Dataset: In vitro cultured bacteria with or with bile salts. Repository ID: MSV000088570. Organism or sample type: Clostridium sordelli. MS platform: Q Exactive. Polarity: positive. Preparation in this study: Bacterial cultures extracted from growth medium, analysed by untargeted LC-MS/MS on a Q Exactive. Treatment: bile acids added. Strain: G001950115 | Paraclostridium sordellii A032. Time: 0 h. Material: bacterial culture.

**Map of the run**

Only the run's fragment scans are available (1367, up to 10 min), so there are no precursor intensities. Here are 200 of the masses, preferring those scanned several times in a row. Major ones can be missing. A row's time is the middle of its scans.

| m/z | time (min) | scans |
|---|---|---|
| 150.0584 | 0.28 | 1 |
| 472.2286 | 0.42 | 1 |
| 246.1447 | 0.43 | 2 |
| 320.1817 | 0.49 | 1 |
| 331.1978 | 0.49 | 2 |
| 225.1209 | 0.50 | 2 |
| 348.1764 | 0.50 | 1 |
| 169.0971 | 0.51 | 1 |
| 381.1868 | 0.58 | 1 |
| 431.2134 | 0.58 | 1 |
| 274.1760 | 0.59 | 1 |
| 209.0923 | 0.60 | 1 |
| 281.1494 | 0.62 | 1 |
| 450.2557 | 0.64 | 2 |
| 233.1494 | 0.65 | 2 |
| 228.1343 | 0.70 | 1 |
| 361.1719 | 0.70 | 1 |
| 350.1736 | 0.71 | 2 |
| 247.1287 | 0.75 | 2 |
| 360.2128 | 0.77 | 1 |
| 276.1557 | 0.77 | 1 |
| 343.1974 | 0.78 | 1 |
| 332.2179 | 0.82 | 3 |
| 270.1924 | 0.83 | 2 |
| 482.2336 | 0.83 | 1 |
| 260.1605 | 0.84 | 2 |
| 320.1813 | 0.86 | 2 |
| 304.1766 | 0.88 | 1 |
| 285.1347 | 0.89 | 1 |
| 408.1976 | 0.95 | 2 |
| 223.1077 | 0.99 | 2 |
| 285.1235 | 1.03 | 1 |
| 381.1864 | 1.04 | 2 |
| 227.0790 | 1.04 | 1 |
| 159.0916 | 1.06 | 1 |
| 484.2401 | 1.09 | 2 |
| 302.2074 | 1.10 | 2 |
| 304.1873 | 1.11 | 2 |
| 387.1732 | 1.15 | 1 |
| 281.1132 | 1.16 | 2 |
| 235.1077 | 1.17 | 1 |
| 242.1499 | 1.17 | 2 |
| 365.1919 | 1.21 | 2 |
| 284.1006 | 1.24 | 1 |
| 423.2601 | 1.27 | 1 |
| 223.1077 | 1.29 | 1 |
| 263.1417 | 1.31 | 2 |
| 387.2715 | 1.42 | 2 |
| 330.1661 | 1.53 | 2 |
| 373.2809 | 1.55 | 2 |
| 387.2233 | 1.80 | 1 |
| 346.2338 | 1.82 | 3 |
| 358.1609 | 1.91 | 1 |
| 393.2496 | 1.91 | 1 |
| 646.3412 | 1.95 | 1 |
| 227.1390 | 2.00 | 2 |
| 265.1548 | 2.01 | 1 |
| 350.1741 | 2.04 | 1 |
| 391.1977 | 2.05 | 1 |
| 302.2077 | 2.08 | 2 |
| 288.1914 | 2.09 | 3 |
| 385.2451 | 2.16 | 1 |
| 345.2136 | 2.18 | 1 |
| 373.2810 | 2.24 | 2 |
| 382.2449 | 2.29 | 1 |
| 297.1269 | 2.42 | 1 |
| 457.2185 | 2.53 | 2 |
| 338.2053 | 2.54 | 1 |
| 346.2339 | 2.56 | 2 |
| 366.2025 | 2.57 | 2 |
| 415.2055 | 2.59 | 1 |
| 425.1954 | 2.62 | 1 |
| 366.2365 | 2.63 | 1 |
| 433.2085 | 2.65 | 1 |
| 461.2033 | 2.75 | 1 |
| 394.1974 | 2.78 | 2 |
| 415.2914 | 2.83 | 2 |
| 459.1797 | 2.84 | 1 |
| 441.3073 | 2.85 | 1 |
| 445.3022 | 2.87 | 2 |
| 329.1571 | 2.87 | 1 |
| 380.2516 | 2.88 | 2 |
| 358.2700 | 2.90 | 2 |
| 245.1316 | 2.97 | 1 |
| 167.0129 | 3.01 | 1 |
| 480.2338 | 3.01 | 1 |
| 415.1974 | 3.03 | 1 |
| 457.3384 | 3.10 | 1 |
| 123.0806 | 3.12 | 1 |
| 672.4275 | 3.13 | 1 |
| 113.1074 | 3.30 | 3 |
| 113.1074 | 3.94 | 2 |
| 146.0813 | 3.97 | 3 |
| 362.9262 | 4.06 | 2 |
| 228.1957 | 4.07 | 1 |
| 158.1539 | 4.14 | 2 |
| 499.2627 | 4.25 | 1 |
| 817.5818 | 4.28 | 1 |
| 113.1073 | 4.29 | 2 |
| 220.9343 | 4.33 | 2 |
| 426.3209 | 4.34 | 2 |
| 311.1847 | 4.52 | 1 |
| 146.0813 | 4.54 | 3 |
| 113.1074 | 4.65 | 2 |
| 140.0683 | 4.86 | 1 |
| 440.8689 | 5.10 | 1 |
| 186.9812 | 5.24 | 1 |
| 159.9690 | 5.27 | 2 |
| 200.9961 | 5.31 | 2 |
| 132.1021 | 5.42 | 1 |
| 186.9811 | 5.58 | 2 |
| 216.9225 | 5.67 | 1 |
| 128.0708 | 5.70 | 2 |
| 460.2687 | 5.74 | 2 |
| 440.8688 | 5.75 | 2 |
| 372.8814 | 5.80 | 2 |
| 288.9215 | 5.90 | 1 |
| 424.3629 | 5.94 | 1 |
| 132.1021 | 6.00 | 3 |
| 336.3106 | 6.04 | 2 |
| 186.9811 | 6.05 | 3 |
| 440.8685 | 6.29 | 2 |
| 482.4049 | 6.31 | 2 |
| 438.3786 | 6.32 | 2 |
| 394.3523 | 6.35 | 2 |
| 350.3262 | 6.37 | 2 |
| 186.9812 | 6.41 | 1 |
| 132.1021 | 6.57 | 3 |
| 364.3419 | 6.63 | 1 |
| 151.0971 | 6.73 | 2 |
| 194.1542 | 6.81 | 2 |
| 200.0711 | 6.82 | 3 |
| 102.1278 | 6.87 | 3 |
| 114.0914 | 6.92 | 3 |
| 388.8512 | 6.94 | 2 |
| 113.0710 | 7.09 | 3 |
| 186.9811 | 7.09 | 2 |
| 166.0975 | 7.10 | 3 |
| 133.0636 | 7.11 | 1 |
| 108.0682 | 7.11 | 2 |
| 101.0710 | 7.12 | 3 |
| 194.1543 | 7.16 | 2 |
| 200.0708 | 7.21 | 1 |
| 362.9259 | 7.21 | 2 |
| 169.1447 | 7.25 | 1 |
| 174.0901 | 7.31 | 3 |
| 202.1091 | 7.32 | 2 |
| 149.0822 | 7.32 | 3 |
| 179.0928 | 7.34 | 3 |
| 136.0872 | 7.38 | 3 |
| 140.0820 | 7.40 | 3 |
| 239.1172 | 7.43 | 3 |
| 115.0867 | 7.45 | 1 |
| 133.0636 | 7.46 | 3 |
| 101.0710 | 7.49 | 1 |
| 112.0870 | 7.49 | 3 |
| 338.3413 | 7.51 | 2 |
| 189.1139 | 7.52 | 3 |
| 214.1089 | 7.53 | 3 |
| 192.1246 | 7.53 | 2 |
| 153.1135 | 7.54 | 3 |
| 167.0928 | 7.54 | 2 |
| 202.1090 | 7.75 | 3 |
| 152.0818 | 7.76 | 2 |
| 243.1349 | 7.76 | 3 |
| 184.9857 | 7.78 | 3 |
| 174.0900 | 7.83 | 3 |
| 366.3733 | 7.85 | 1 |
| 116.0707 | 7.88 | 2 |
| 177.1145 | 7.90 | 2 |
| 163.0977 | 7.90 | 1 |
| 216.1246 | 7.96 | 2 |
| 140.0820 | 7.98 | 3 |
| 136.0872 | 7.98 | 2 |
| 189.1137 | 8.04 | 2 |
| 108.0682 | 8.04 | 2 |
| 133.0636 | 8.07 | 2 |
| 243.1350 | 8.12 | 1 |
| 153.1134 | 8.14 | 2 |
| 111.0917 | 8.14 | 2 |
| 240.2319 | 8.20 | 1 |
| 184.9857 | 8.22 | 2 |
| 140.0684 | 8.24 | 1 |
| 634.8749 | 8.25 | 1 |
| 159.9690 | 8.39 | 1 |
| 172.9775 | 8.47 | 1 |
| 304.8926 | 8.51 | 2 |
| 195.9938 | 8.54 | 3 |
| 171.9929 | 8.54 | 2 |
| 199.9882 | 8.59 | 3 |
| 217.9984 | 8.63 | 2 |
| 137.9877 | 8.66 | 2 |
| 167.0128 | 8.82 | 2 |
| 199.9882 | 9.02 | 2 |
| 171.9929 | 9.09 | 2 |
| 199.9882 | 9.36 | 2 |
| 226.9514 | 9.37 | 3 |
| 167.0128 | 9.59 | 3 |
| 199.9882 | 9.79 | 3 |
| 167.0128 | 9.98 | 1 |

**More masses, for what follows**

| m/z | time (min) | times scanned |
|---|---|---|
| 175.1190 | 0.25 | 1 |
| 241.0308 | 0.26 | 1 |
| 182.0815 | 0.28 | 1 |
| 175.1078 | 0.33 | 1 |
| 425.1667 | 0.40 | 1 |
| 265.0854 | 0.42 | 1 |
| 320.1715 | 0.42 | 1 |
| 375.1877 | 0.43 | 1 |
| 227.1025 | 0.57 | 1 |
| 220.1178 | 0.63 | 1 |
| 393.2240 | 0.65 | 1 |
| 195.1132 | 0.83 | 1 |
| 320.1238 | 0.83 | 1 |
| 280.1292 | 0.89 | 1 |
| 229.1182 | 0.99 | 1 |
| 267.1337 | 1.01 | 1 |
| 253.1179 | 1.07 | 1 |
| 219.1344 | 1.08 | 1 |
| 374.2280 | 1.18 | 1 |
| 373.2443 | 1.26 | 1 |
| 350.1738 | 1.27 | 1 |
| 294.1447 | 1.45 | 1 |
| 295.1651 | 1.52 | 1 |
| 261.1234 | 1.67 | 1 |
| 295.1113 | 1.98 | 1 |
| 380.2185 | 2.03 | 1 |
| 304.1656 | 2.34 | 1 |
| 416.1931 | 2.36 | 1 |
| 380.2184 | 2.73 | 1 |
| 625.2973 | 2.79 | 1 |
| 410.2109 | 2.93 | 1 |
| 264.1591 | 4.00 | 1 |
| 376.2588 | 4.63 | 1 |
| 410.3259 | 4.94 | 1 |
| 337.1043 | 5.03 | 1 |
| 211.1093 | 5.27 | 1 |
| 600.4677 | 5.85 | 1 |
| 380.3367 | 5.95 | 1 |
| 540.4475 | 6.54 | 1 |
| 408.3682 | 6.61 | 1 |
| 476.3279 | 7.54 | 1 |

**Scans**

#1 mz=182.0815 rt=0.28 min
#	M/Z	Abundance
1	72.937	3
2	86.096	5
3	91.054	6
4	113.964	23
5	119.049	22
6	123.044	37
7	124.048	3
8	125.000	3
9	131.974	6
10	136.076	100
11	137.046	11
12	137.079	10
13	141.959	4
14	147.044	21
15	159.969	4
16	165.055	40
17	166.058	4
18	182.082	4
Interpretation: C9H11NO3, seen as [M+H]+. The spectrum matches Tyrosine, NC(Cc1ccc(O)cc1)C(=O)O (MSI level 2). Class: Organic acids and derivatives / Carboxylic acids and derivatives.
Assigned peaks: 182.082 precursor | 165.055 C9H9O3+ | 147.044 C9H7O2+ | 136.076 C8H10NO+ | 123.044 C7H7O2+ | 119.049 C8H7O+ | 91.054 C7H7+

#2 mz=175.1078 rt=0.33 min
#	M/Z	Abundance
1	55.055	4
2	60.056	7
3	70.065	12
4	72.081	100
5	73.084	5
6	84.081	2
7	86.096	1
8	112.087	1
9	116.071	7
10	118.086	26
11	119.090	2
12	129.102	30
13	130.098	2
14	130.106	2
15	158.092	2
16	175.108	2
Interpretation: Level 2: Gly-Val | C7H14N2O3 | [M+H]+ | CC(C)C(NC(=O)CN)C(=O)O No standard was run, so an isomer is possible. Compound class: Carboxylic acids and derivatives.
Assigned peaks: 175.108 precursor | 129.102 C6H13N2O+ | 118.086 C5H12NO2+ from *NC(C(=O)O)C(C)C | 116.071 C5H10NO2+ from *NC(C(=O)O)C(C)C | 86.096 C5H12N+ | 84.081 C5H10N+ | 72.081 C4H10N+ valine immonium | 70.065 C4H8N+ | 55.055 C4H7+

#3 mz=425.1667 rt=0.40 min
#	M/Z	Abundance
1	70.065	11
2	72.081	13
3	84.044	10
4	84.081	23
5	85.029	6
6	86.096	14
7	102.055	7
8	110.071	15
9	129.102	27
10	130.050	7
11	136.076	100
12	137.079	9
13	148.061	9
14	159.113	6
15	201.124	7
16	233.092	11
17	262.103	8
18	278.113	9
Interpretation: Tentatively Tyr-Asn-Glu, NC(=O)CC(NC(=O)C(N)Cc1ccc(O)cc1)C(=O)NC(CCC(=O)O)C(=O)O or a related isomer (C18H24N4O8, [M+H]+). Class: Polypeptides.
Assigned peaks: 278.113 C13H16N3O4+ | 262.103 C9H16N3O6+ | 233.092 C12H13N2O3+ | 201.124 C9H17N2O3+ | 159.113 C7H15N2O2+ | 148.061 C5H10NO4+ | 136.076 C8H10NO+ | 130.050 C5H8NO3+ | 129.102 C6H13N2O+ | 110.071 C5H8N3+ | 102.055 C4H8NO2+ | 86.096 C5H12N+ | 85.029 C4H5O2+ | 84.081 C5H10N+ | 84.044 C4H6NO+ | 72.081 C4H10N+ | 70.065 C4H8N+

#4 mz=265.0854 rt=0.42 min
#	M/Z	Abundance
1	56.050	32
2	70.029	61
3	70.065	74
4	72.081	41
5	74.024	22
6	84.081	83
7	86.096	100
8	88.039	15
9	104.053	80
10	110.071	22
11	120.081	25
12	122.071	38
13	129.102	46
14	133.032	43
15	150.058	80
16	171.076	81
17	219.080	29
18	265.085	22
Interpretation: Tentatively CSCCC(NC(=O)CC(N)C(=O)O)C(=O)O or a related isomer (C9H16N2O5S, [M+H]+).
Assigned peaks: 265.085 precursor | 219.080 C8H15N2O3S+ | 171.076 C7H11N2O3+ | 150.058 C5H12NO2S+ | 133.032 C5H9O2S+ | 129.102 C6H13N2O+ | 120.081 C8H10N+ | 104.053 C4H10NS+ | 88.039 C3H6NO2+ | 86.096 C5H12N+ | 84.081 C5H10N+ | 74.024 C2H4NO2+ | 72.081 C4H10N+ | 70.065 C4H8N+ | 70.029 C3H4NO+ | 56.050 C3H6N+
Candidates for C9H16N2O5S [M+H]+, with the chance of each: CSCCC(NC(=O)CC(N)C(=O)O)C(=O)O: 0.38 | Asp-Met, CSCCC(NC(=O)C(N)CC(=O)O)C(=O)O: 0.13 | Methionyl-Aspartate, CSCCC(N)C(=O)NC(CC(=O)O)C(=O)O: 0.06 | other: 0.43

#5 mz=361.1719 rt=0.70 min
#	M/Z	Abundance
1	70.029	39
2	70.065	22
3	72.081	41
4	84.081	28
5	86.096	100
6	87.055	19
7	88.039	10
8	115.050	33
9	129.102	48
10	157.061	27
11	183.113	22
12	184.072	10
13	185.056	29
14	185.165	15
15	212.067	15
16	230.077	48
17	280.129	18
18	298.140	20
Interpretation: Tentatively Leu-Asn-Asp, CC(C)CC(N)C(=O)NC(CC(N)=O)C(=O)NC(CC(=O)O)C(=O)O or a related isomer (C14H24N4O7, [M+H]+).
Assigned peaks: 298.140 C13H20N3O5+ | 280.129 C13H18N3O4+ | 230.077 C8H12N3O5+ | 212.067 C8H10N3O4+ | 185.165 C10H21N2O+ | 185.056 C7H9N2O4+ | 183.113 C9H15N2O2+ | 157.061 C6H9N2O3+ | 129.102 C6H13N2O+ | 115.050 C4H7N2O2+ | 88.039 C3H6NO2+ | 87.055 C3H7N2O+ | 86.096 C5H12N+ | 84.081 C5H10N+ | 72.081 C4H10N+ | 70.065 C4H8N+ | 70.029 C3H4NO+

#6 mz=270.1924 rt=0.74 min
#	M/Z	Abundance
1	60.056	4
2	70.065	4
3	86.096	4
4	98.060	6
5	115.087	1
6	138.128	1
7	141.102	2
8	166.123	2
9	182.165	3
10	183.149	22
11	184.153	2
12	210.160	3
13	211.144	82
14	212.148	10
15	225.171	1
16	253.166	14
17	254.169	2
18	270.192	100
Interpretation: Tentatively cyclo(L-Leu-Arg), CC(C)CC1NC(=O)C(CCCNC(=N)N)NC1=O or a related isomer (C12H23N5O2, [M+H]+). Class: Carboxylic acids and derivatives.
Assigned peaks: 270.192 precursor | 253.166 C12H21N4O2+ | 211.144 C11H19N2O2+ | 183.149 C10H19N2O+ | 98.060 C5H8NO+ | 86.096 C5H12N+ | 70.065 C4H8N+
Candidates for C12H23N5O2 [M+H]+, with the chance of each: cyclo(L-Leu-Arg), CC(C)CC1NC(=O)C(CCCNC(=N)N)NC1=O: 0.36 | CCC(C)C1NC(=O)C(CCCNC(=N)N)NC1=O (in silico): 0.08 | other: 0.56

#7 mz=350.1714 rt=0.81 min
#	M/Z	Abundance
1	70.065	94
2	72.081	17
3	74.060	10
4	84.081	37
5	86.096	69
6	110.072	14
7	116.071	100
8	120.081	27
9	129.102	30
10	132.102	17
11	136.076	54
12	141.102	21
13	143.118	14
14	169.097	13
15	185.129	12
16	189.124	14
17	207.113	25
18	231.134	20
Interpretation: Tentatively Ala-Tyr-Pro, CC(N)C(=O)NC(Cc1ccc(O)cc1)C(=O)N1CCCC1C(=O)O or a related isomer (C17H23N3O5, [M+H]+).
Assigned peaks: 231.134 C10H19N2O4+ | 207.113 C11H15N2O2+ | 189.124 C8H17N2O3+ | 185.129 C9H17N2O2+ | 169.097 C8H13N2O2+ | 143.118 C7H15N2O+ | 141.102 C7H13N2O+ | 136.076 C8H10NO+ | 132.102 C6H14NO2+ | 129.102 C6H13N2O+ | 120.081 C8H10N+ | 116.071 C5H10NO2+ | 110.072 C5H8N3+ | 86.096 C5H12N+ | 84.081 C5H10N+ | 74.060 C3H8NO+ | 72.081 C4H10N+ | 70.065 C4H8N+
Candidates for C17H23N3O5 [M+H]+, with the chance of each: Ala-Tyr-Pro, CC(N)C(=O)NC(Cc1ccc(O)cc1)C(=O)N1CCCC1C(=O)O: 0.11 | Tyr-Ala-Pro, CC(NC(=O)C(N)Cc1ccc(O)cc1)C(=O)N1CCCC1C(=O)O: 0.09 | other: 0.80

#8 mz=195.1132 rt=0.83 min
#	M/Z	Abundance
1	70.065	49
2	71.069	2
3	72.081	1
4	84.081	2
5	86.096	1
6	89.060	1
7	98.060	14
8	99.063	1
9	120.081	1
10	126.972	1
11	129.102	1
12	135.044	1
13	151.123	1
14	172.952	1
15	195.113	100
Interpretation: Tentatively O=C1C2CCCN2C(=O)C2CCCN12 or a related isomer (C10H14N2O2, [M+H]+).
Assigned peaks: 195.113 precursor | 98.060 C5H8NO+ | 84.081 C5H10N+ | 70.065 C4H8N+

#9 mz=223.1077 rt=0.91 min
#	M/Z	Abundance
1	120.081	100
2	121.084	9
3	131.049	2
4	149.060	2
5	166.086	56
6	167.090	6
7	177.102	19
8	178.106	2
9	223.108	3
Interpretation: Putatively Glycyl-L-phenylalanine (C11H14N2O3, [M+H]+): O=C(O)C(Cc1ccccc1)NC(=O)CN. Belongs to Organic acids and derivatives > Carboxylic acids and derivatives.
Assigned peaks: 223.108 precursor | 177.102 C10H13N2O+ | 166.086 C9H12NO2+ from *NC(Cc1ccccc1)C(=O)O | 149.060 C9H9O2+ from *C(Cc1ccccc1)C(=O)O | 131.049 C9H7O+ | 120.081 C8H10N+ phenylalanine immonium

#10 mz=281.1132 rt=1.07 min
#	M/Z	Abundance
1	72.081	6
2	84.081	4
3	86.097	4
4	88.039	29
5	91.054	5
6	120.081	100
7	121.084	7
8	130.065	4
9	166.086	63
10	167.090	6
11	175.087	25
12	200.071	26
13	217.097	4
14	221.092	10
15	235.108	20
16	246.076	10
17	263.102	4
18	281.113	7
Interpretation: C13H16N2O5, seen as [M+H]+. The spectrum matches Asp-Phe, NC(CC(=O)O)C(=O)NC(Cc1ccccc1)C(=O)O (MSI level 2). Class: Organic acids and derivatives > Carboxylic acids and derivatives.
Assigned peaks: 281.113 precursor | 263.102 C13H15N2O4+ | 246.076 C13H12NO4+ | 235.108 C12H15N2O3+ | 221.092 C11H13N2O3+ from *C(N)C(=O)NC(Cc1ccccc1)C(=O)O | 217.097 C12H13N2O2+ | 200.071 C12H10NO2+ | 175.087 C10H11N2O+ | 166.086 C9H12NO2+ from *NC(Cc1ccccc1)C(=O)O | 130.065 C9H8N+ | 120.081 C8H10N+ phenylalanine immonium | 91.054 C7H7+ benzyl/tropylium | 88.039 C3H6NO2+

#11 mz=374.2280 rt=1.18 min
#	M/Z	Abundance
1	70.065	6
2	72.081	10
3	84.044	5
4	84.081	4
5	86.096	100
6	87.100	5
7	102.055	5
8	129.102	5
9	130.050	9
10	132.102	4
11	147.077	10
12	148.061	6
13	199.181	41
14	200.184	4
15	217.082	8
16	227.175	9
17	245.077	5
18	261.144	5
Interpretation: Tentatively Ile-Ile-Glu, CCC(C)C(N)C(=O)NC(C(=O)NC(CCC(=O)O)C(=O)O)C(C)CC or a related isomer (C17H31N3O6, [M+H]+).
Assigned peaks: 261.144 C11H21N2O5+ | 245.077 C9H13N2O6+ | 227.175 C12H23N2O2+ | 217.082 C8H13N2O5+ | 199.181 C11H23N2O+ | 148.061 C5H10NO4+ | 147.077 C5H11N2O3+ | 132.102 C6H14NO2+ | 130.050 C5H8NO3+ | 129.102 C6H13N2O+ | 102.055 C4H8NO2+ | 86.096 C5H12N+ | 84.044 C4H6NO+ | 72.081 C4H10N+ | 70.065 C4H8N+
Candidates for C17H31N3O6 [M+H]+, with the chance of each: Ile-Ile-Glu, CCC(C)C(N)C(=O)NC(C(=O)NC(CCC(=O)O)C(=O)O)C(C)CC: 0.16 | Leu-Leu-Glu, CC(C)CC(N)C(=O)NC(CC(C)C)C(=O)NC(CCC(=O)O)C(=O)O: 0.10 | Ile-Leu-Glu, CCC(C)C(N)C(=O)NC(CC(C)C)C(=O)NC(CCC(=O)O)C(=O)O: 0.07 | Leu-Ile-Glu, CCC(C)C(NC(=O)C(N)CC(C)C)C(=O)NC(CCC(=O)O)C(=O)O: 0.05 | other: 0.62

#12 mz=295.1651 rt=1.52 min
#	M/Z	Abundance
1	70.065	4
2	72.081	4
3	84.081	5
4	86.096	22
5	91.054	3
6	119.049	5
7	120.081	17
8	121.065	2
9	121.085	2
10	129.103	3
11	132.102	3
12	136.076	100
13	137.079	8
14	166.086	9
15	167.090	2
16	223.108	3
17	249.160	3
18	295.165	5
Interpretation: Putatively H-Tyr-Leu-OH (C15H22N2O4, [M+H]+): CC(C)CC(NC(=O)C(N)Cc1ccc(O)cc1)C(=O)O Stereochemistry is not determined. Belongs to Carboxylic acids and derivatives.
Assigned peaks: 295.165 precursor | 249.160 C14H21N2O2+ | 166.086 C9H12NO2+ | 136.076 C8H10NO+ | 132.102 C6H14NO2+ | 129.103 C6H13N2O+ | 121.065 C8H9O+ | 120.081 C8H10N+ | 119.049 C8H7O+ | 91.054 C7H7+ | 86.096 C5H12N+ | 84.081 C5H10N+ | 72.081 C4H10N+ | 70.065 C4H8N+

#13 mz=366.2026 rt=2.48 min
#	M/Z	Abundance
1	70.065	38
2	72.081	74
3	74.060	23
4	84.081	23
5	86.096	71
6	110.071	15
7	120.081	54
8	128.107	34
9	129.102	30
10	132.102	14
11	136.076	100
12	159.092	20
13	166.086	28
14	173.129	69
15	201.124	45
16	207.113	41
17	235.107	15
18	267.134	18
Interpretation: Tentatively Ser-Ile-Phe, CCC(C)C(NC(=O)C(N)CO)C(=O)NC(Cc1ccccc1)C(=O)O or a related isomer (C18H27N3O5, [M+H]+). Class: Polypeptides.
Assigned peaks: 267.134 C13H19N2O4+ | 235.107 C12H15N2O3+ | 207.113 C11H15N2O2+ | 201.124 C9H17N2O3+ | 173.129 C8H17N2O2+ | 166.086 C9H12NO2+ | 159.092 C10H11N2+ | 136.076 C8H10NO+ | 132.102 C6H14NO2+ | 129.102 C6H13N2O+ | 128.107 C7H14NO+ | 120.081 C8H10N+ | 110.071 C5H8N3+ | 86.096 C5H12N+ | 84.081 C5H10N+ | 74.060 C3H8NO+ | 72.081 C4H10N+ | 70.065 C4H8N+

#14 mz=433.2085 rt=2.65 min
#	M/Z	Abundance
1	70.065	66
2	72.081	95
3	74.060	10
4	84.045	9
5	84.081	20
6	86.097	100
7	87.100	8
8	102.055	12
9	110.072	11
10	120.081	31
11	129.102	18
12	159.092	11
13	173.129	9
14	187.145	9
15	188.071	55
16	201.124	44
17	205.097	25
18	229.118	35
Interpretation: Tentatively CC(C)C(N)C(=O)NC(CCC(=O)O)C(=O)NC(Cc1c[nH]c2ccccc12)C(=O)O or a related isomer (C21H28N4O6, [M+H]+). Class: Polypeptides.
Assigned peaks: 229.118 C10H17N2O4+ | 205.097 C11H13N2O2+ | 201.124 C9H17N2O3+ | 188.071 C11H10NO2+ | 187.145 C9H19N2O2+ | 173.129 C8H17N2O2+ | 159.092 C10H11N2+ | 129.102 C6H13N2O+ | 120.081 C8H10N+ | 110.072 C5H8N3+ | 102.055 C4H8NO2+ | 86.097 C5H12N+ | 84.081 C5H10N+ | 84.045 C4H6NO+ | 74.060 C3H8NO+ | 72.081 C4H10N+ | 70.065 C4H8N+
Candidates for C21H28N4O6 [M+H]+, with the chance of each: CC(C)C(N)C(=O)NC(CCC(=O)O)C(=O)NC(Cc1c[nH]c2ccccc12)C(=O)O: 0.34 | CC(C)C(NC(=O)C(N)CCC(=O)O)C(=O)NC(Cc1c[nH]c2ccccc12)C(=O)O: 0.07 | other: 0.59

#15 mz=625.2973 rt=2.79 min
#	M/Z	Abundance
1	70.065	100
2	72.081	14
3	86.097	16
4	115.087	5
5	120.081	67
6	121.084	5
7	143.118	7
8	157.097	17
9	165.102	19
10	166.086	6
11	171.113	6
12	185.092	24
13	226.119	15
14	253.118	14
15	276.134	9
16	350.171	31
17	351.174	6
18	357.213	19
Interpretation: Tentatively NC(=O)CCC(NC(=O)C(N)Cc1ccccc1)C(=O)N1CCCC1C(=O)NC(CO)C(=O)NC(Cc1ccccc1)C(=O)O or a related isomer (C31H40N6O8, [M+H]+). Class: Carboxylic acids and derivatives.
Assigned peaks: 357.213 C16H29N4O5+ | 350.171 C17H24N3O5+ | 276.134 C14H18N3O3+ | 253.118 C12H17N2O4+ | 226.119 C10H16N3O3+ | 185.092 C8H13N2O3+ | 171.113 C8H15N2O2+ | 166.086 C9H12NO2+ | 165.102 C9H13N2O+ | 157.097 C7H13N2O2+ | 143.118 C7H15N2O+ | 120.081 C8H10N+ | 115.087 C5H11N2O+ | 86.097 C5H12N+ | 72.081 C4H10N+ | 70.065 C4H8N+

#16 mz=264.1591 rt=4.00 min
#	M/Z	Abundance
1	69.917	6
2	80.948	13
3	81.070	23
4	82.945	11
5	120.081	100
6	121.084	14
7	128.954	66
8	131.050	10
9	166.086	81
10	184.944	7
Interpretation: Tentatively Phe-C6:0, CCCCCC(=O)NC(Cc1ccccc1)C(=O)O (C15H21NO3, [M+H]+). Class: Carboxylic acids and derivatives.
Assigned peaks: 166.086 C9H12NO2+ | 131.050 C9H7O+ | 120.081 C8H10N+ | 81.070 C6H9+
Candidates for C15H21NO3 [M+H]+, with the chance of each: Phe-C6:0, CCCCCC(=O)NC(Cc1ccccc1)C(=O)O: 0.61 | 2-(4-methylpentanoylamino)-3-phenylpropanoic acid, CC(C)CCC(=O)NC(Cc1ccccc1)C(=O)O: 0.07 | other: 0.32

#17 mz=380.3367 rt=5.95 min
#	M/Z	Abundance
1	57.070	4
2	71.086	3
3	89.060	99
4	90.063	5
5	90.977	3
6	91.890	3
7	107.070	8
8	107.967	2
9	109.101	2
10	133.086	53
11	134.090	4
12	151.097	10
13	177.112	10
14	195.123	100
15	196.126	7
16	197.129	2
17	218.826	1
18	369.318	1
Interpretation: Tentatively 3,6,9,12-Tetraoxatetracosan-1-ol, CCCCCCCCCCCCOCCOCCOCCOCCO or a related isomer (C20H42O5, [M+NH4]+). Class: Organooxygen compounds.
Assigned peaks: 195.123 C8H19O5+ | 151.097 C6H15O4+ | 107.070 C4H11O3+

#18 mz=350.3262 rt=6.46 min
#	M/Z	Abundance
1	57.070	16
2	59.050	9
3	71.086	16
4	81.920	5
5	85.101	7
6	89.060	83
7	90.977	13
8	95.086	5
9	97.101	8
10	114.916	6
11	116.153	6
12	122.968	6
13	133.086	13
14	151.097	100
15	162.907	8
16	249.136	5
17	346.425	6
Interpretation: Tentatively 2-[2-(2-tridecoxyethoxy)ethoxy]ethanol, CCCCCCCCCCCCCOCCOCCOCCO or a related isomer (C19H40O4, [M+NH4]+). Class: Organooxygen compounds.
Assigned peaks: 151.097 C6H15O4+ | 97.101 C7H13+ | 95.086 C7H11+ | 85.101 C6H13+ | 71.086 C5H11+ | 59.050 C3H7O+ | 57.070 C4H9+

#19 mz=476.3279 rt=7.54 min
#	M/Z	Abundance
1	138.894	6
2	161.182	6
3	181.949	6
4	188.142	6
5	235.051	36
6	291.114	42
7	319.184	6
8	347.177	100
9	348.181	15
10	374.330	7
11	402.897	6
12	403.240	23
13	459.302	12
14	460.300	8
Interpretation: Tentatively bis(2,4-ditert-butylphenyl) hydrogen phosphite, CC(C)(C)c1ccc(OP(O)Oc2ccc(C(C)(C)C)cc2C(C)(C)C)c(C(C)(C)C)c1 (C28H43O3P, [M+NH4]+). Class: Benzene and substituted derivatives.
Assigned peaks: 459.302 C28H44O3P+ | 403.240 C24H36O3P+ | 347.177 C20H28O3P+ | 291.114 C16H20O3P+ | 235.051 C12H12O3P+
Candidates for C28H43O3P [M+NH4]+, with the chance of each: bis(2,4-ditert-butylphenyl) hydrogen phosphite, CC(C)(C)c1ccc(OP(O)Oc2ccc(C(C)(C)C)cc2C(C)(C)C)c(C(C)(C)C)c1: 0.56 | other: 0.44

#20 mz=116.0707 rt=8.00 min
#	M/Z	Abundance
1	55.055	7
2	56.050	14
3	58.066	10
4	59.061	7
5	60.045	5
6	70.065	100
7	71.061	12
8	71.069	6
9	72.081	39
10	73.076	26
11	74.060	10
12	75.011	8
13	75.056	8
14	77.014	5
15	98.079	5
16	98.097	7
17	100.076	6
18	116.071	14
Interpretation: Likely Proline, O=C(O)C1CCCN1 (C5H9NO2, [M+H]+).
Assigned peaks: 116.071 precursor | 74.060 C3H8NO+ | 72.081 C4H10N+ | 70.065 C4H8N+ pyrrolinium (proline/pyrrolidine immonium) | 60.045 C2H6NO+ | 58.066 C3H8N+ | 56.050 C3H6N+ | 55.055 C4H7+
Candidates for C5H9NO2 [M+H]+, with the chance of each: Proline, O=C(O)C1CCCN1: 0.71 | 2-(prop-1-enylamino)acetic acid, CC=CNCC(=O)O: 0.05 | other: 0.24

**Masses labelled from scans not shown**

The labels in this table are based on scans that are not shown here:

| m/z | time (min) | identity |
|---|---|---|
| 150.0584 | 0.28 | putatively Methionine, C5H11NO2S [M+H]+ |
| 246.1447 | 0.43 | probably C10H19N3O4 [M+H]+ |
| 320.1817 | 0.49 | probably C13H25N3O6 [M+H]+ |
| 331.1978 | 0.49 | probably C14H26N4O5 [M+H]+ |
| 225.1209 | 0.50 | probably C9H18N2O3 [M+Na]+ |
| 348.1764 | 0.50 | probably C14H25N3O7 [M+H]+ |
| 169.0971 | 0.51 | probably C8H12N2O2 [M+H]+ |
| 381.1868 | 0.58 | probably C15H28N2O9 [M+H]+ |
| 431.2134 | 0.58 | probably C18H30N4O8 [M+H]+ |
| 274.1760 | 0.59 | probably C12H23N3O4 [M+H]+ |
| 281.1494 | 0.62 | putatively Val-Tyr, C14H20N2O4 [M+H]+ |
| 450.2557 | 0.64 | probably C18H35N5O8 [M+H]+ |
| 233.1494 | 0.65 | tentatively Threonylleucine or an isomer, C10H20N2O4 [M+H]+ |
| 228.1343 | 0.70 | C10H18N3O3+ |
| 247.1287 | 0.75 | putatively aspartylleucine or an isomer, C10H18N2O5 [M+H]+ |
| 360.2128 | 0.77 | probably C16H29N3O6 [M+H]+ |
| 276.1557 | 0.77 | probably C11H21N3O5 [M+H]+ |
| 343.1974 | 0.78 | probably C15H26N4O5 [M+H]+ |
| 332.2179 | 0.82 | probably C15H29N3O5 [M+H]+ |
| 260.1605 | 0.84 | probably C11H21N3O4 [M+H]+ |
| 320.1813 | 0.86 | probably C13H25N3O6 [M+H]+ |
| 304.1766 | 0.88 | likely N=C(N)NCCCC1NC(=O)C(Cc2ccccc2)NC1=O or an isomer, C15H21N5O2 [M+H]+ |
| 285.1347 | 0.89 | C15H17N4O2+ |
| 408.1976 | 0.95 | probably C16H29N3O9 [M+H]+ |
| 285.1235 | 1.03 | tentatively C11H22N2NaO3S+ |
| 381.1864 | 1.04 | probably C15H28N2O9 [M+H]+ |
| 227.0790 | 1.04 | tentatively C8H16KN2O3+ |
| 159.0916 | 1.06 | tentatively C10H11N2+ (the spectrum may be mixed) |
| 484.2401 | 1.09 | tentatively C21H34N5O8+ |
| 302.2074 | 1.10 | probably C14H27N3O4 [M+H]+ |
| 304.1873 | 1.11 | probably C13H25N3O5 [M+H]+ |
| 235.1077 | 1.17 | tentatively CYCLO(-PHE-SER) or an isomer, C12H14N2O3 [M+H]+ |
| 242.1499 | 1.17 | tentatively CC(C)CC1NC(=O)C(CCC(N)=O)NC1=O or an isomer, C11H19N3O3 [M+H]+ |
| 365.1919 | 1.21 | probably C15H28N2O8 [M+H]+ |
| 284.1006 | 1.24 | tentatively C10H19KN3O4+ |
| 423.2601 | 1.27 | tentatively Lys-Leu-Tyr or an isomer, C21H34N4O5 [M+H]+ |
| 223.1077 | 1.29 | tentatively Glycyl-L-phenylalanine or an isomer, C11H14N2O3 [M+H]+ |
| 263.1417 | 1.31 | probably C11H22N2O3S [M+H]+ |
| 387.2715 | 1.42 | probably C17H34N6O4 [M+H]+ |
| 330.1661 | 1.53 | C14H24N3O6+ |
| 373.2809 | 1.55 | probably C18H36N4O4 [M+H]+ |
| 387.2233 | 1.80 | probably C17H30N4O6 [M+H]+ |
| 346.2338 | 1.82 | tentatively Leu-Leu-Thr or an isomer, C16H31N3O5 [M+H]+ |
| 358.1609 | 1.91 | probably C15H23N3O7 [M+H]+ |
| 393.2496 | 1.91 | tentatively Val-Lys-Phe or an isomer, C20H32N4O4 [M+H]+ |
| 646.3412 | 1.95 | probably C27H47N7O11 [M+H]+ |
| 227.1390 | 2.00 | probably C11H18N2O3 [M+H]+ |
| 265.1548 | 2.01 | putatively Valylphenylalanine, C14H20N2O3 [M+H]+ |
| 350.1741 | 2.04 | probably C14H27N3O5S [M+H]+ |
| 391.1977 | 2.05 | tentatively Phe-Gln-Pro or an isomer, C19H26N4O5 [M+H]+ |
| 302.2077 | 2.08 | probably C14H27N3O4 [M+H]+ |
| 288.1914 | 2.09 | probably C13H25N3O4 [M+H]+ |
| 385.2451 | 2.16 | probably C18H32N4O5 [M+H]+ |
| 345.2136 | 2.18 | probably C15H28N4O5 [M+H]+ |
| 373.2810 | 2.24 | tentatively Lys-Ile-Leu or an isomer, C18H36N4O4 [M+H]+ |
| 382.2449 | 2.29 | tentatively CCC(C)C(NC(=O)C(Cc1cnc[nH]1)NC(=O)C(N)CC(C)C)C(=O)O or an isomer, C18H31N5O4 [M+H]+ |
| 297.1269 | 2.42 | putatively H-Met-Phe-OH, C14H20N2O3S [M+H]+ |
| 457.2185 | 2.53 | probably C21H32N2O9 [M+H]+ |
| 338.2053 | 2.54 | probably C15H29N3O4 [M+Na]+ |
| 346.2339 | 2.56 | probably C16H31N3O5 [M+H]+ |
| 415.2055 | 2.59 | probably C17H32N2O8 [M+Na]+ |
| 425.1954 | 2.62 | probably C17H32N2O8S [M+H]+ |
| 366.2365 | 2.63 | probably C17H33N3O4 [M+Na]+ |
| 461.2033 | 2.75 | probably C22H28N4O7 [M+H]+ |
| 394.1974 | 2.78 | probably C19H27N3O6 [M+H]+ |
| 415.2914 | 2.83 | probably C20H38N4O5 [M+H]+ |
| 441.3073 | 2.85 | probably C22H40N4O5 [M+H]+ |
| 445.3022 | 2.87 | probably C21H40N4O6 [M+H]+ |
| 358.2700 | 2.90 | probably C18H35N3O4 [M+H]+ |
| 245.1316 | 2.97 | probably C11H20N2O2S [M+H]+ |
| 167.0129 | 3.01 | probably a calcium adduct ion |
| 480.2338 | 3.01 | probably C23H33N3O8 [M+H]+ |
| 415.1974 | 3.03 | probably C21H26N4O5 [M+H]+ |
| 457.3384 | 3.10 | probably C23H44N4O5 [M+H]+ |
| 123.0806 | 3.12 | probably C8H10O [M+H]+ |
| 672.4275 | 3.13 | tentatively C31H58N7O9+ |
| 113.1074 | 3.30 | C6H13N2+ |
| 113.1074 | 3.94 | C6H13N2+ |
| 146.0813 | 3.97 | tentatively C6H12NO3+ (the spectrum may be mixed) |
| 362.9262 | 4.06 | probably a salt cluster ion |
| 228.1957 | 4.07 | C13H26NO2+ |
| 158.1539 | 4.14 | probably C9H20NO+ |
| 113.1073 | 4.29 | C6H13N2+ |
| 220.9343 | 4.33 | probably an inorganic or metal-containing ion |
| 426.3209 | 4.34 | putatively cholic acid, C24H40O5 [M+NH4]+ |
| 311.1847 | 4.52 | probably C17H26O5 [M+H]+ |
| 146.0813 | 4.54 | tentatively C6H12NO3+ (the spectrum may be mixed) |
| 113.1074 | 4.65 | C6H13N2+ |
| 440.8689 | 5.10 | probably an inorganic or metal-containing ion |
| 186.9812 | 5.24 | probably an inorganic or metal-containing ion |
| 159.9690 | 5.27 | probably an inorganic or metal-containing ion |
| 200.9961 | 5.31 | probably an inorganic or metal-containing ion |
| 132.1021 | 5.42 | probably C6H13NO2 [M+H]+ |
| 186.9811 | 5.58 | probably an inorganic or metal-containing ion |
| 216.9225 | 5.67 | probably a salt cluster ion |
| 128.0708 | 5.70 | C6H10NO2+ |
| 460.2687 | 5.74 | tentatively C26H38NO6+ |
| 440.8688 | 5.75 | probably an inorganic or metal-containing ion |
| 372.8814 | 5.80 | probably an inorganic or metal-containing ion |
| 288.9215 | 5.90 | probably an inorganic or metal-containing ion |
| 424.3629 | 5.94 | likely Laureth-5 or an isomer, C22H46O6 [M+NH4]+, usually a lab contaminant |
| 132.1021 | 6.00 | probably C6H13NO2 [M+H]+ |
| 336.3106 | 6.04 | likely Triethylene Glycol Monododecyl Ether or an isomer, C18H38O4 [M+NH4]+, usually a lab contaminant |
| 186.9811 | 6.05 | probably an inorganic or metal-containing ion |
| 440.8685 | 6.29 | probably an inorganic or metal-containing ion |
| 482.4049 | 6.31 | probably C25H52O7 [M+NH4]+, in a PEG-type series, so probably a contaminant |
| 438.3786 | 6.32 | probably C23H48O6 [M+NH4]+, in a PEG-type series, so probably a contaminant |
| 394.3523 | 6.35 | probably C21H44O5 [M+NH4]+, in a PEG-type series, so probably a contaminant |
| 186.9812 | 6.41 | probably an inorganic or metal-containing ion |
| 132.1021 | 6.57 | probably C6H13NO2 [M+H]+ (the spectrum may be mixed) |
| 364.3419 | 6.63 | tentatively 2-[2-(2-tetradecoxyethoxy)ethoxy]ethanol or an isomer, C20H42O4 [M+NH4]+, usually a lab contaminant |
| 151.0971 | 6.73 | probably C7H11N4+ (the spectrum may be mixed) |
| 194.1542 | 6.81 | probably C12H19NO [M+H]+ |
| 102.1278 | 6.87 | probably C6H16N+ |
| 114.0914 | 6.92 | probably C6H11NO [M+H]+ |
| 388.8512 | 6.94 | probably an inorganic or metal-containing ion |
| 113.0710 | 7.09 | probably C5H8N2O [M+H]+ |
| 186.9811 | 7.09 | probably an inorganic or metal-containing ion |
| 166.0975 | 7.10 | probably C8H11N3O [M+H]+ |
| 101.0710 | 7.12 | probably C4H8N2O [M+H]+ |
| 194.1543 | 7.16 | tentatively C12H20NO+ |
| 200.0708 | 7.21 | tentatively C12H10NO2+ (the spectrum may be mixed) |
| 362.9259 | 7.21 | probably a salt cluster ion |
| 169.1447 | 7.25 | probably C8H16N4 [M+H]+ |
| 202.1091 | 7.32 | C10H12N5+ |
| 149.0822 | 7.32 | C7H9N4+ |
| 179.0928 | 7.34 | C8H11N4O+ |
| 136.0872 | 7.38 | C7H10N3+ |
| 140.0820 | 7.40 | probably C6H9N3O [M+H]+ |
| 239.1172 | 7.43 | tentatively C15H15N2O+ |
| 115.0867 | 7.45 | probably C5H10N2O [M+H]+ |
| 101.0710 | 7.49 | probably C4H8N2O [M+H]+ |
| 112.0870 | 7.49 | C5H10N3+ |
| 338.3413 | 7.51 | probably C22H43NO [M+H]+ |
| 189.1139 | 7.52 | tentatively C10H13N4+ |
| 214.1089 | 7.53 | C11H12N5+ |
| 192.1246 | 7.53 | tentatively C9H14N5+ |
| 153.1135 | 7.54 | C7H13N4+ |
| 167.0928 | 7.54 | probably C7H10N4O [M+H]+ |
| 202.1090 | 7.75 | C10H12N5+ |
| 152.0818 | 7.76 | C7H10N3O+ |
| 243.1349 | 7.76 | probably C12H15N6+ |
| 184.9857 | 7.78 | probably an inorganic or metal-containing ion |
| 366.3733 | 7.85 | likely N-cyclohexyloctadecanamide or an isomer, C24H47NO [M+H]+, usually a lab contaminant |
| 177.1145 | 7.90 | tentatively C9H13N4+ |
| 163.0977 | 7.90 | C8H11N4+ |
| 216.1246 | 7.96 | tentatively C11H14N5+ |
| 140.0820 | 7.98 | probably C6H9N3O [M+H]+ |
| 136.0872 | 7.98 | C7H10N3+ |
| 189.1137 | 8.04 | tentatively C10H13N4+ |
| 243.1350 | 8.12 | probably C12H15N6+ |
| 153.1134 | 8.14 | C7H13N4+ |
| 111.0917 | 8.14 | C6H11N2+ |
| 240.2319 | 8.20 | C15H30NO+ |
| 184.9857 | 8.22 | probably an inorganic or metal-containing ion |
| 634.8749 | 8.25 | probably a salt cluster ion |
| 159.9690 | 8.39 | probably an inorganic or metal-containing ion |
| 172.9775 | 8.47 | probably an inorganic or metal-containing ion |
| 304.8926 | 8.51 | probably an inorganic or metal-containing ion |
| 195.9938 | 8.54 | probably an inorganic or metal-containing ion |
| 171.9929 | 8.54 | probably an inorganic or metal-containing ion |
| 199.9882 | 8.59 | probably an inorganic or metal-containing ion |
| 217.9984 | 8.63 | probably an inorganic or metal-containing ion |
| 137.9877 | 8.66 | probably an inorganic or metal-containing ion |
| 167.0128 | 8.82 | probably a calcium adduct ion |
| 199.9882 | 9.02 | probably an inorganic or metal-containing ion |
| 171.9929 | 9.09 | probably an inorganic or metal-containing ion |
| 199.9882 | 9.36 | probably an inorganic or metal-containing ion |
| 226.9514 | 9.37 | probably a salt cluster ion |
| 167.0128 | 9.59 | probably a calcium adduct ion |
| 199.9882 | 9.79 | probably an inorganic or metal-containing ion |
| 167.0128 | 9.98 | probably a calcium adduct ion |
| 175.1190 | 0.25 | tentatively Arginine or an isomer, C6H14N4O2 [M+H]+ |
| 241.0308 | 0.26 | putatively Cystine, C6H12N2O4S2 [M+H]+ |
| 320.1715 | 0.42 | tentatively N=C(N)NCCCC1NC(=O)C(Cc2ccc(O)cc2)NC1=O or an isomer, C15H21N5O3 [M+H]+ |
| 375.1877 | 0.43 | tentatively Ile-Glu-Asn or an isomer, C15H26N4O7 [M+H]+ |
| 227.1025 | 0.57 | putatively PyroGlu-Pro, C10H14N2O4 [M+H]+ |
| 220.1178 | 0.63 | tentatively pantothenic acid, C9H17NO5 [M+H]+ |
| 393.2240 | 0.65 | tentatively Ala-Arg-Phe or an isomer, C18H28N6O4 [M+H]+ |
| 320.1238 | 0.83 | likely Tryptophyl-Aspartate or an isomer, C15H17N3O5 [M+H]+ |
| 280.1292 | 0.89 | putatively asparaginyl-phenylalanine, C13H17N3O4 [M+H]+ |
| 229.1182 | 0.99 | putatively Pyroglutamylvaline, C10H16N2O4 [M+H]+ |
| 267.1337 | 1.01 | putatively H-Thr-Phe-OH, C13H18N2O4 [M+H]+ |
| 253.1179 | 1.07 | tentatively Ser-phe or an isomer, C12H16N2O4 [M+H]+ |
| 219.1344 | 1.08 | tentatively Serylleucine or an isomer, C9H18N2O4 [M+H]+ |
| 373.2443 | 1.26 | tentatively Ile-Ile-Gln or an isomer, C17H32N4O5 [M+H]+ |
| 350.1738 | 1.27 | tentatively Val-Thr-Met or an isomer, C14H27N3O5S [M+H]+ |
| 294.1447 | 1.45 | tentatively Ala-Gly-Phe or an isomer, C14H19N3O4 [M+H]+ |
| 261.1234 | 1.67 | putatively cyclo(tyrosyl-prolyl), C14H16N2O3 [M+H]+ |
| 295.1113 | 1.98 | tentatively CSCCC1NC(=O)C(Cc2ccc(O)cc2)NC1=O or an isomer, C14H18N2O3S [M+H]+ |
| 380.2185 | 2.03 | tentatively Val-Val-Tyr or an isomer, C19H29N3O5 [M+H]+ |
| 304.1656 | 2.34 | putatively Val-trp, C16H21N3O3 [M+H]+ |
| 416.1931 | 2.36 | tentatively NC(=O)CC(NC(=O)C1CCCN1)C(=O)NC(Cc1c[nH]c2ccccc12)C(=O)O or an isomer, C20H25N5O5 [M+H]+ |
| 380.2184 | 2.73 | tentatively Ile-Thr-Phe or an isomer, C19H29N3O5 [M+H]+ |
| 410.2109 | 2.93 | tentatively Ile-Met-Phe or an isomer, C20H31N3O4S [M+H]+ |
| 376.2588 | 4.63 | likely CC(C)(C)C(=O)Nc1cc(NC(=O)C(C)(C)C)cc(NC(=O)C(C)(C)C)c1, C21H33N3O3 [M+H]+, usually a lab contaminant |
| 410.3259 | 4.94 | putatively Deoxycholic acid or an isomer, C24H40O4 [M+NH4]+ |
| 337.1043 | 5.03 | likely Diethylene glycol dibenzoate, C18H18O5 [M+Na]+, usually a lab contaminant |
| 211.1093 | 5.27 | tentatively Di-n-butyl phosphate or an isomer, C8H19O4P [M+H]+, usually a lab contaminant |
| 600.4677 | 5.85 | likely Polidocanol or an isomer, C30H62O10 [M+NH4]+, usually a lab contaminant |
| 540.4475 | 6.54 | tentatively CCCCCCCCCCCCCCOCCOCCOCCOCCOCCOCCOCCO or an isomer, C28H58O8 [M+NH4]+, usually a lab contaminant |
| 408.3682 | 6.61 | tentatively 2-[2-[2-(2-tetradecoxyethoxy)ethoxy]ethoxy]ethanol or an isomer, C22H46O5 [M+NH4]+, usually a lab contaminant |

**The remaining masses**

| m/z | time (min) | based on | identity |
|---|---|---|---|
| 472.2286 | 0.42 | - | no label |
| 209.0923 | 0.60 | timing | probably [M+H-H2O]+ of the molecule that gives 227.1025 (putatively PyroGlu-Pro) |
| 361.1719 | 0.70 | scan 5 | tentatively Leu-Asn-Asp or an isomer, C14H24N4O7 [M+H]+ |
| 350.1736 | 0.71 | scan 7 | tentatively Ala-Tyr-Pro or an isomer, C17H23N3O5 [M+H]+ |
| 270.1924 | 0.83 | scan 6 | tentatively cyclo(L-Leu-Arg) or an isomer, C12H23N5O2 [M+H]+ |
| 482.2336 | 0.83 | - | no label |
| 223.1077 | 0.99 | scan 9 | putatively Glycyl-L-phenylalanine, C11H14N2O3 [M+H]+ |
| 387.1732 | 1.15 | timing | probably [M+Na]+ of the molecule that gives 365.1919 (C15H28N2O8) |
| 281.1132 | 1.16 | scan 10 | putatively Asp-Phe, C13H16N2O5 [M+H]+ |
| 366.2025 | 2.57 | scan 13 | tentatively Ser-Ile-Phe or an isomer, C18H27N3O5 [M+H]+ |
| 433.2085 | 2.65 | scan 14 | tentatively CC(C)C(N)C(=O)NC(CCC(=O)O)C(=O)NC(Cc1c[nH]c2ccccc12)C(=O)O or an isomer, C21H28N4O6 [M+H]+ |
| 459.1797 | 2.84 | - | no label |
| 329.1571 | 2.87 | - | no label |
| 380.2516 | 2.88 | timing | probably [M+Na]+ of the molecule that gives 358.2700 (C18H35N3O4) |
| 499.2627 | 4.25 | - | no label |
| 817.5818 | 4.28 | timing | probably [2M+H]+ of the molecule that gives 426.3209 (putatively cholic acid) |
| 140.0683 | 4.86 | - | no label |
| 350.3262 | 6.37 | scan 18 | tentatively 2-[2-(2-tridecoxyethoxy)ethoxy]ethanol or an isomer, C19H40O4 [M+NH4]+, usually a lab contaminant |
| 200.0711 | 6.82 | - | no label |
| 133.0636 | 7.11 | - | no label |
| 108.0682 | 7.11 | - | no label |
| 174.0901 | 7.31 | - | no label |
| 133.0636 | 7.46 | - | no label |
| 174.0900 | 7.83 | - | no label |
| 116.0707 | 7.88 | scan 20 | likely Proline, C5H9NO2 [M+H]+ |
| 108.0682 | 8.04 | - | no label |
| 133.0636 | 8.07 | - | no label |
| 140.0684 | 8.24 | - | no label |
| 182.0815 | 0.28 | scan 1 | putatively Tyrosine, C9H11NO3 [M+H]+ |
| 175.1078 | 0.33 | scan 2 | putatively Gly-Val, C7H14N2O3 [M+H]+ |
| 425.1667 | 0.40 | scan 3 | tentatively Tyr-Asn-Glu or an isomer, C18H24N4O8 [M+H]+ |
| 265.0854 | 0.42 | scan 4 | tentatively CSCCC(NC(=O)CC(N)C(=O)O)C(=O)O or an isomer, C9H16N2O5S [M+H]+ |
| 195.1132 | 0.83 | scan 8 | tentatively O=C1C2CCCN2C(=O)C2CCCN12 or an isomer, C10H14N2O2 [M+H]+ |
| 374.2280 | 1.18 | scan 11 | tentatively Ile-Ile-Glu or an isomer, C17H31N3O6 [M+H]+ |
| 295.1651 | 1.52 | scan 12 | putatively H-Tyr-Leu-OH or an isomer, C15H22N2O4 [M+H]+ |
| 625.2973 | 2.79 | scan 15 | tentatively NC(=O)CCC(NC(=O)C(N)Cc1ccccc1)C(=O)N1CCCC1C(=O)NC(CO)C(=O)NC(Cc1ccccc1)C(=O)O or an isomer, C31H40N6O8 [M+H]+ |
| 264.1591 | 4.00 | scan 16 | tentatively Phe-C6:0, C15H21NO3 [M+H]+ |
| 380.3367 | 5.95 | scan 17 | tentatively 3,6,9,12-Tetraoxatetracosan-1-ol or an isomer, C20H42O5 [M+NH4]+, usually a lab contaminant |
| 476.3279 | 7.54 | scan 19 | tentatively bis(2,4-ditert-butylphenyl) hydrogen phosphite, C28H43O3P [M+NH4]+, usually a lab contaminant |

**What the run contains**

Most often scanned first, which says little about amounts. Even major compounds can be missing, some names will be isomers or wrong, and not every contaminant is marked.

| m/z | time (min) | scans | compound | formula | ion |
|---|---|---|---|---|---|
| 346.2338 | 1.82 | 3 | tentatively Leu-Leu-Thr or an isomer | C16H31N3O5 | [M+H]+ |
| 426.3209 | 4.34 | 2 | putatively cholic acid | C24H40O5 | [M+NH4]+ |
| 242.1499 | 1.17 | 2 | tentatively CC(C)CC1NC(=O)C(CCC(N)=O)NC1=O or an isomer | C11H19N3O3 | [M+H]+ |
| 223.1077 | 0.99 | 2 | putatively Glycyl-L-phenylalanine | C11H14N2O3 | [M+H]+ |
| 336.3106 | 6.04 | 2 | likely Triethylene Glycol Monododecyl Ether or an isomer, usually a lab contaminant | C18H38O4 | [M+NH4]+ |
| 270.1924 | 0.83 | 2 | tentatively cyclo(L-Leu-Arg) or an isomer | C12H23N5O2 | [M+H]+ |
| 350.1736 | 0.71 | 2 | tentatively Ala-Tyr-Pro or an isomer | C17H23N3O5 | [M+H]+ |
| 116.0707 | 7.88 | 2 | likely Proline | C5H9NO2 | [M+H]+ |
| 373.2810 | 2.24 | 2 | tentatively Lys-Ile-Leu or an isomer | C18H36N4O4 | [M+H]+ |
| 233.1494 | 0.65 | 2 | tentatively Threonylleucine or an isomer | C10H20N2O4 | [M+H]+ |
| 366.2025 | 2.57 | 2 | tentatively Ser-Ile-Phe or an isomer | C18H27N3O5 | [M+H]+ |
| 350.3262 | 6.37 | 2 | tentatively 2-[2-(2-tridecoxyethoxy)ethoxy]ethanol or an isomer, usually a lab contaminant | C19H40O4 | [M+NH4]+ |
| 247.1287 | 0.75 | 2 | putatively aspartylleucine or an isomer | C10H18N2O5 | [M+H]+ |
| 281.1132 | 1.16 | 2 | putatively Asp-Phe | C13H16N2O5 | [M+H]+ |
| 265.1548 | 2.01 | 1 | putatively Valylphenylalanine | C14H20N2O3 | [M+H]+ |
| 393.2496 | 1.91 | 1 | tentatively Val-Lys-Phe or an isomer | C20H32N4O4 | [M+H]+ |
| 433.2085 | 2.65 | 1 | tentatively CC(C)C(N)C(=O)NC(CCC(=O)O)C(=O)NC(Cc1c[nH]c2ccccc12)C(=O)O or an isomer | C21H28N4O6 | [M+H]+ |
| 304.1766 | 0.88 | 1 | likely N=C(N)NCCCC1NC(=O)C(Cc2ccccc2)NC1=O or an isomer | C15H21N5O2 | [M+H]+ |
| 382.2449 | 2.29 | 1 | tentatively CCC(C)C(NC(=O)C(Cc1cnc[nH]1)NC(=O)C(N)CC(C)C)C(=O)O or an isomer | C18H31N5O4 | [M+H]+ |
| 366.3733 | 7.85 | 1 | likely N-cyclohexyloctadecanamide or an isomer, usually a lab contaminant | C24H47NO | [M+H]+ |
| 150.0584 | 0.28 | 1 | putatively Methionine | C5H11NO2S | [M+H]+ |
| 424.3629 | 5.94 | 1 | likely Laureth-5 or an isomer, usually a lab contaminant | C22H46O6 | [M+NH4]+ |
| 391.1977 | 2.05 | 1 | tentatively Phe-Gln-Pro or an isomer | C19H26N4O5 | [M+H]+ |
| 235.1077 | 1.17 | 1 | tentatively CYCLO(-PHE-SER) or an isomer | C12H14N2O3 | [M+H]+ |
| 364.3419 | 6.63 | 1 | tentatively 2-[2-(2-tetradecoxyethoxy)ethoxy]ethanol or an isomer, usually a lab contaminant | C20H42O4 | [M+NH4]+ |
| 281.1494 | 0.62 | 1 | putatively Val-Tyr | C14H20N2O4 | [M+H]+ |
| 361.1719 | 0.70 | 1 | tentatively Leu-Asn-Asp or an isomer | C14H24N4O7 | [M+H]+ |
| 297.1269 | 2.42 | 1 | putatively H-Met-Phe-OH | C14H20N2O3S | [M+H]+ |
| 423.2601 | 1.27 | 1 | tentatively Lys-Leu-Tyr or an isomer | C21H34N4O5 | [M+H]+ |
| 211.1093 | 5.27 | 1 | tentatively Di-n-butyl phosphate or an isomer, usually a lab contaminant | C8H19O4P | [M+H]+ |
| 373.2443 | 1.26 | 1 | tentatively Ile-Ile-Gln or an isomer | C17H32N4O5 | [M+H]+ |
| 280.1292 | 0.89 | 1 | putatively asparaginyl-phenylalanine | C13H17N3O4 | [M+H]+ |
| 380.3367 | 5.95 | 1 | tentatively 3,6,9,12-Tetraoxatetracosan-1-ol or an isomer, usually a lab contaminant | C20H42O5 | [M+NH4]+ |
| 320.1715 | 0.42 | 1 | tentatively N=C(N)NCCCC1NC(=O)C(Cc2ccc(O)cc2)NC1=O or an isomer | C15H21N5O3 | [M+H]+ |
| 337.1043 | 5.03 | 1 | likely Diethylene glycol dibenzoate, usually a lab contaminant | C18H18O5 | [M+Na]+ |
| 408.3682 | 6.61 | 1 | tentatively 2-[2-[2-(2-tetradecoxyethoxy)ethoxy]ethoxy]ethanol or an isomer, usually a lab contaminant | C22H46O5 | [M+NH4]+ |
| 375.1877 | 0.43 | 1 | tentatively Ile-Glu-Asn or an isomer | C15H26N4O7 | [M+H]+ |
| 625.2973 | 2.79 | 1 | tentatively NC(=O)CCC(NC(=O)C(N)Cc1ccccc1)C(=O)N1CCCC1C(=O)NC(CO)C(=O)NC(Cc1ccccc1)C(=O)O or an isomer | C31H40N6O8 | [M+H]+ |
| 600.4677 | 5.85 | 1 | likely Polidocanol or an isomer, usually a lab contaminant | C30H62O10 | [M+NH4]+ |
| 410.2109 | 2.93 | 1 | tentatively Ile-Met-Phe or an isomer | C20H31N3O4S | [M+H]+ |
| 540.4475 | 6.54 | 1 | tentatively CCCCCCCCCCCCCCOCCOCCOCCOCCOCCOCCOCCO or an isomer, usually a lab contaminant | C28H58O8 | [M+NH4]+ |
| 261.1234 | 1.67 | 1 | putatively cyclo(tyrosyl-prolyl) | C14H16N2O3 | [M+H]+ |
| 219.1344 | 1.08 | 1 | tentatively Serylleucine or an isomer | C9H18N2O4 | [M+H]+ |
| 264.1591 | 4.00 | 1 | tentatively Phe-C6:0 | C15H21NO3 | [M+H]+ |
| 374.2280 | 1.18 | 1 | tentatively Ile-Ile-Glu or an isomer | C17H31N3O6 | [M+H]+ |
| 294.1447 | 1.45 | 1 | tentatively Ala-Gly-Phe or an isomer | C14H19N3O4 | [M+H]+ |
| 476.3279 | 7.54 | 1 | tentatively bis(2,4-ditert-butylphenyl) hydrogen phosphite, usually a lab contaminant | C28H43O3P | [M+NH4]+ |
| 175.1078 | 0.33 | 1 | putatively Gly-Val | C7H14N2O3 | [M+H]+ |
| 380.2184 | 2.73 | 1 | tentatively Ile-Thr-Phe or an isomer | C19H29N3O5 | [M+H]+ |
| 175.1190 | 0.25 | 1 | tentatively Arginine or an isomer | C6H14N4O2 | [M+H]+ |
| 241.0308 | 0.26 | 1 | putatively Cystine | C6H12N2O4S2 | [M+H]+ |
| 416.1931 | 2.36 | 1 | tentatively NC(=O)CC(NC(=O)C1CCCN1)C(=O)NC(Cc1c[nH]c2ccccc12)C(=O)O or an isomer | C20H25N5O5 | [M+H]+ |
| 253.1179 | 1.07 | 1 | tentatively Ser-phe or an isomer | C12H16N2O4 | [M+H]+ |
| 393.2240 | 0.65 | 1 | tentatively Ala-Arg-Phe or an isomer | C18H28N6O4 | [M+H]+ |
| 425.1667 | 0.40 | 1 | tentatively Tyr-Asn-Glu or an isomer | C18H24N4O8 | [M+H]+ |
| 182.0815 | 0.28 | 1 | putatively Tyrosine | C9H11NO3 | [M+H]+ |
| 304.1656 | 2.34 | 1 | putatively Val-trp | C16H21N3O3 | [M+H]+ |
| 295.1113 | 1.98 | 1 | tentatively CSCCC1NC(=O)C(Cc2ccc(O)cc2)NC1=O or an isomer | C14H18N2O3S | [M+H]+ |
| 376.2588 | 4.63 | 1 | likely CC(C)(C)C(=O)Nc1cc(NC(=O)C(C)(C)C)cc(NC(=O)C(C)(C)C)c1, usually a lab contaminant | C21H33N3O3 | [M+H]+ |
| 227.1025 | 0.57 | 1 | putatively PyroGlu-Pro | C10H14N2O4 | [M+H]+ |
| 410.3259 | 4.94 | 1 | putatively Deoxycholic acid or an isomer | C24H40O4 | [M+NH4]+ |
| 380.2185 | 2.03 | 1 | tentatively Val-Val-Tyr or an isomer | C19H29N3O5 | [M+H]+ |
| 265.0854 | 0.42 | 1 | tentatively CSCCC(NC(=O)CC(N)C(=O)O)C(=O)O or an isomer | C9H16N2O5S | [M+H]+ |
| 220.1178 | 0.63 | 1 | tentatively pantothenic acid | C9H17NO5 | [M+H]+ |
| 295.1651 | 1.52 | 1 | putatively H-Tyr-Leu-OH or an isomer | C15H22N2O4 | [M+H]+ |
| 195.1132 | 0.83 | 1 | tentatively O=C1C2CCCN2C(=O)C2CCCN12 or an isomer | C10H14N2O2 | [M+H]+ |
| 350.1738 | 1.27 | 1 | tentatively Val-Thr-Met or an isomer | C14H27N3O5S | [M+H]+ |
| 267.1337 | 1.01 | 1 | putatively H-Thr-Phe-OH | C13H18N2O4 | [M+H]+ |
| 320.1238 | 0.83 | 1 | likely Tryptophyl-Aspartate or an isomer | C15H17N3O5 | [M+H]+ |
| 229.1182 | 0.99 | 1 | putatively Pyroglutamylvaline | C10H16N2O4 | [M+H]+ |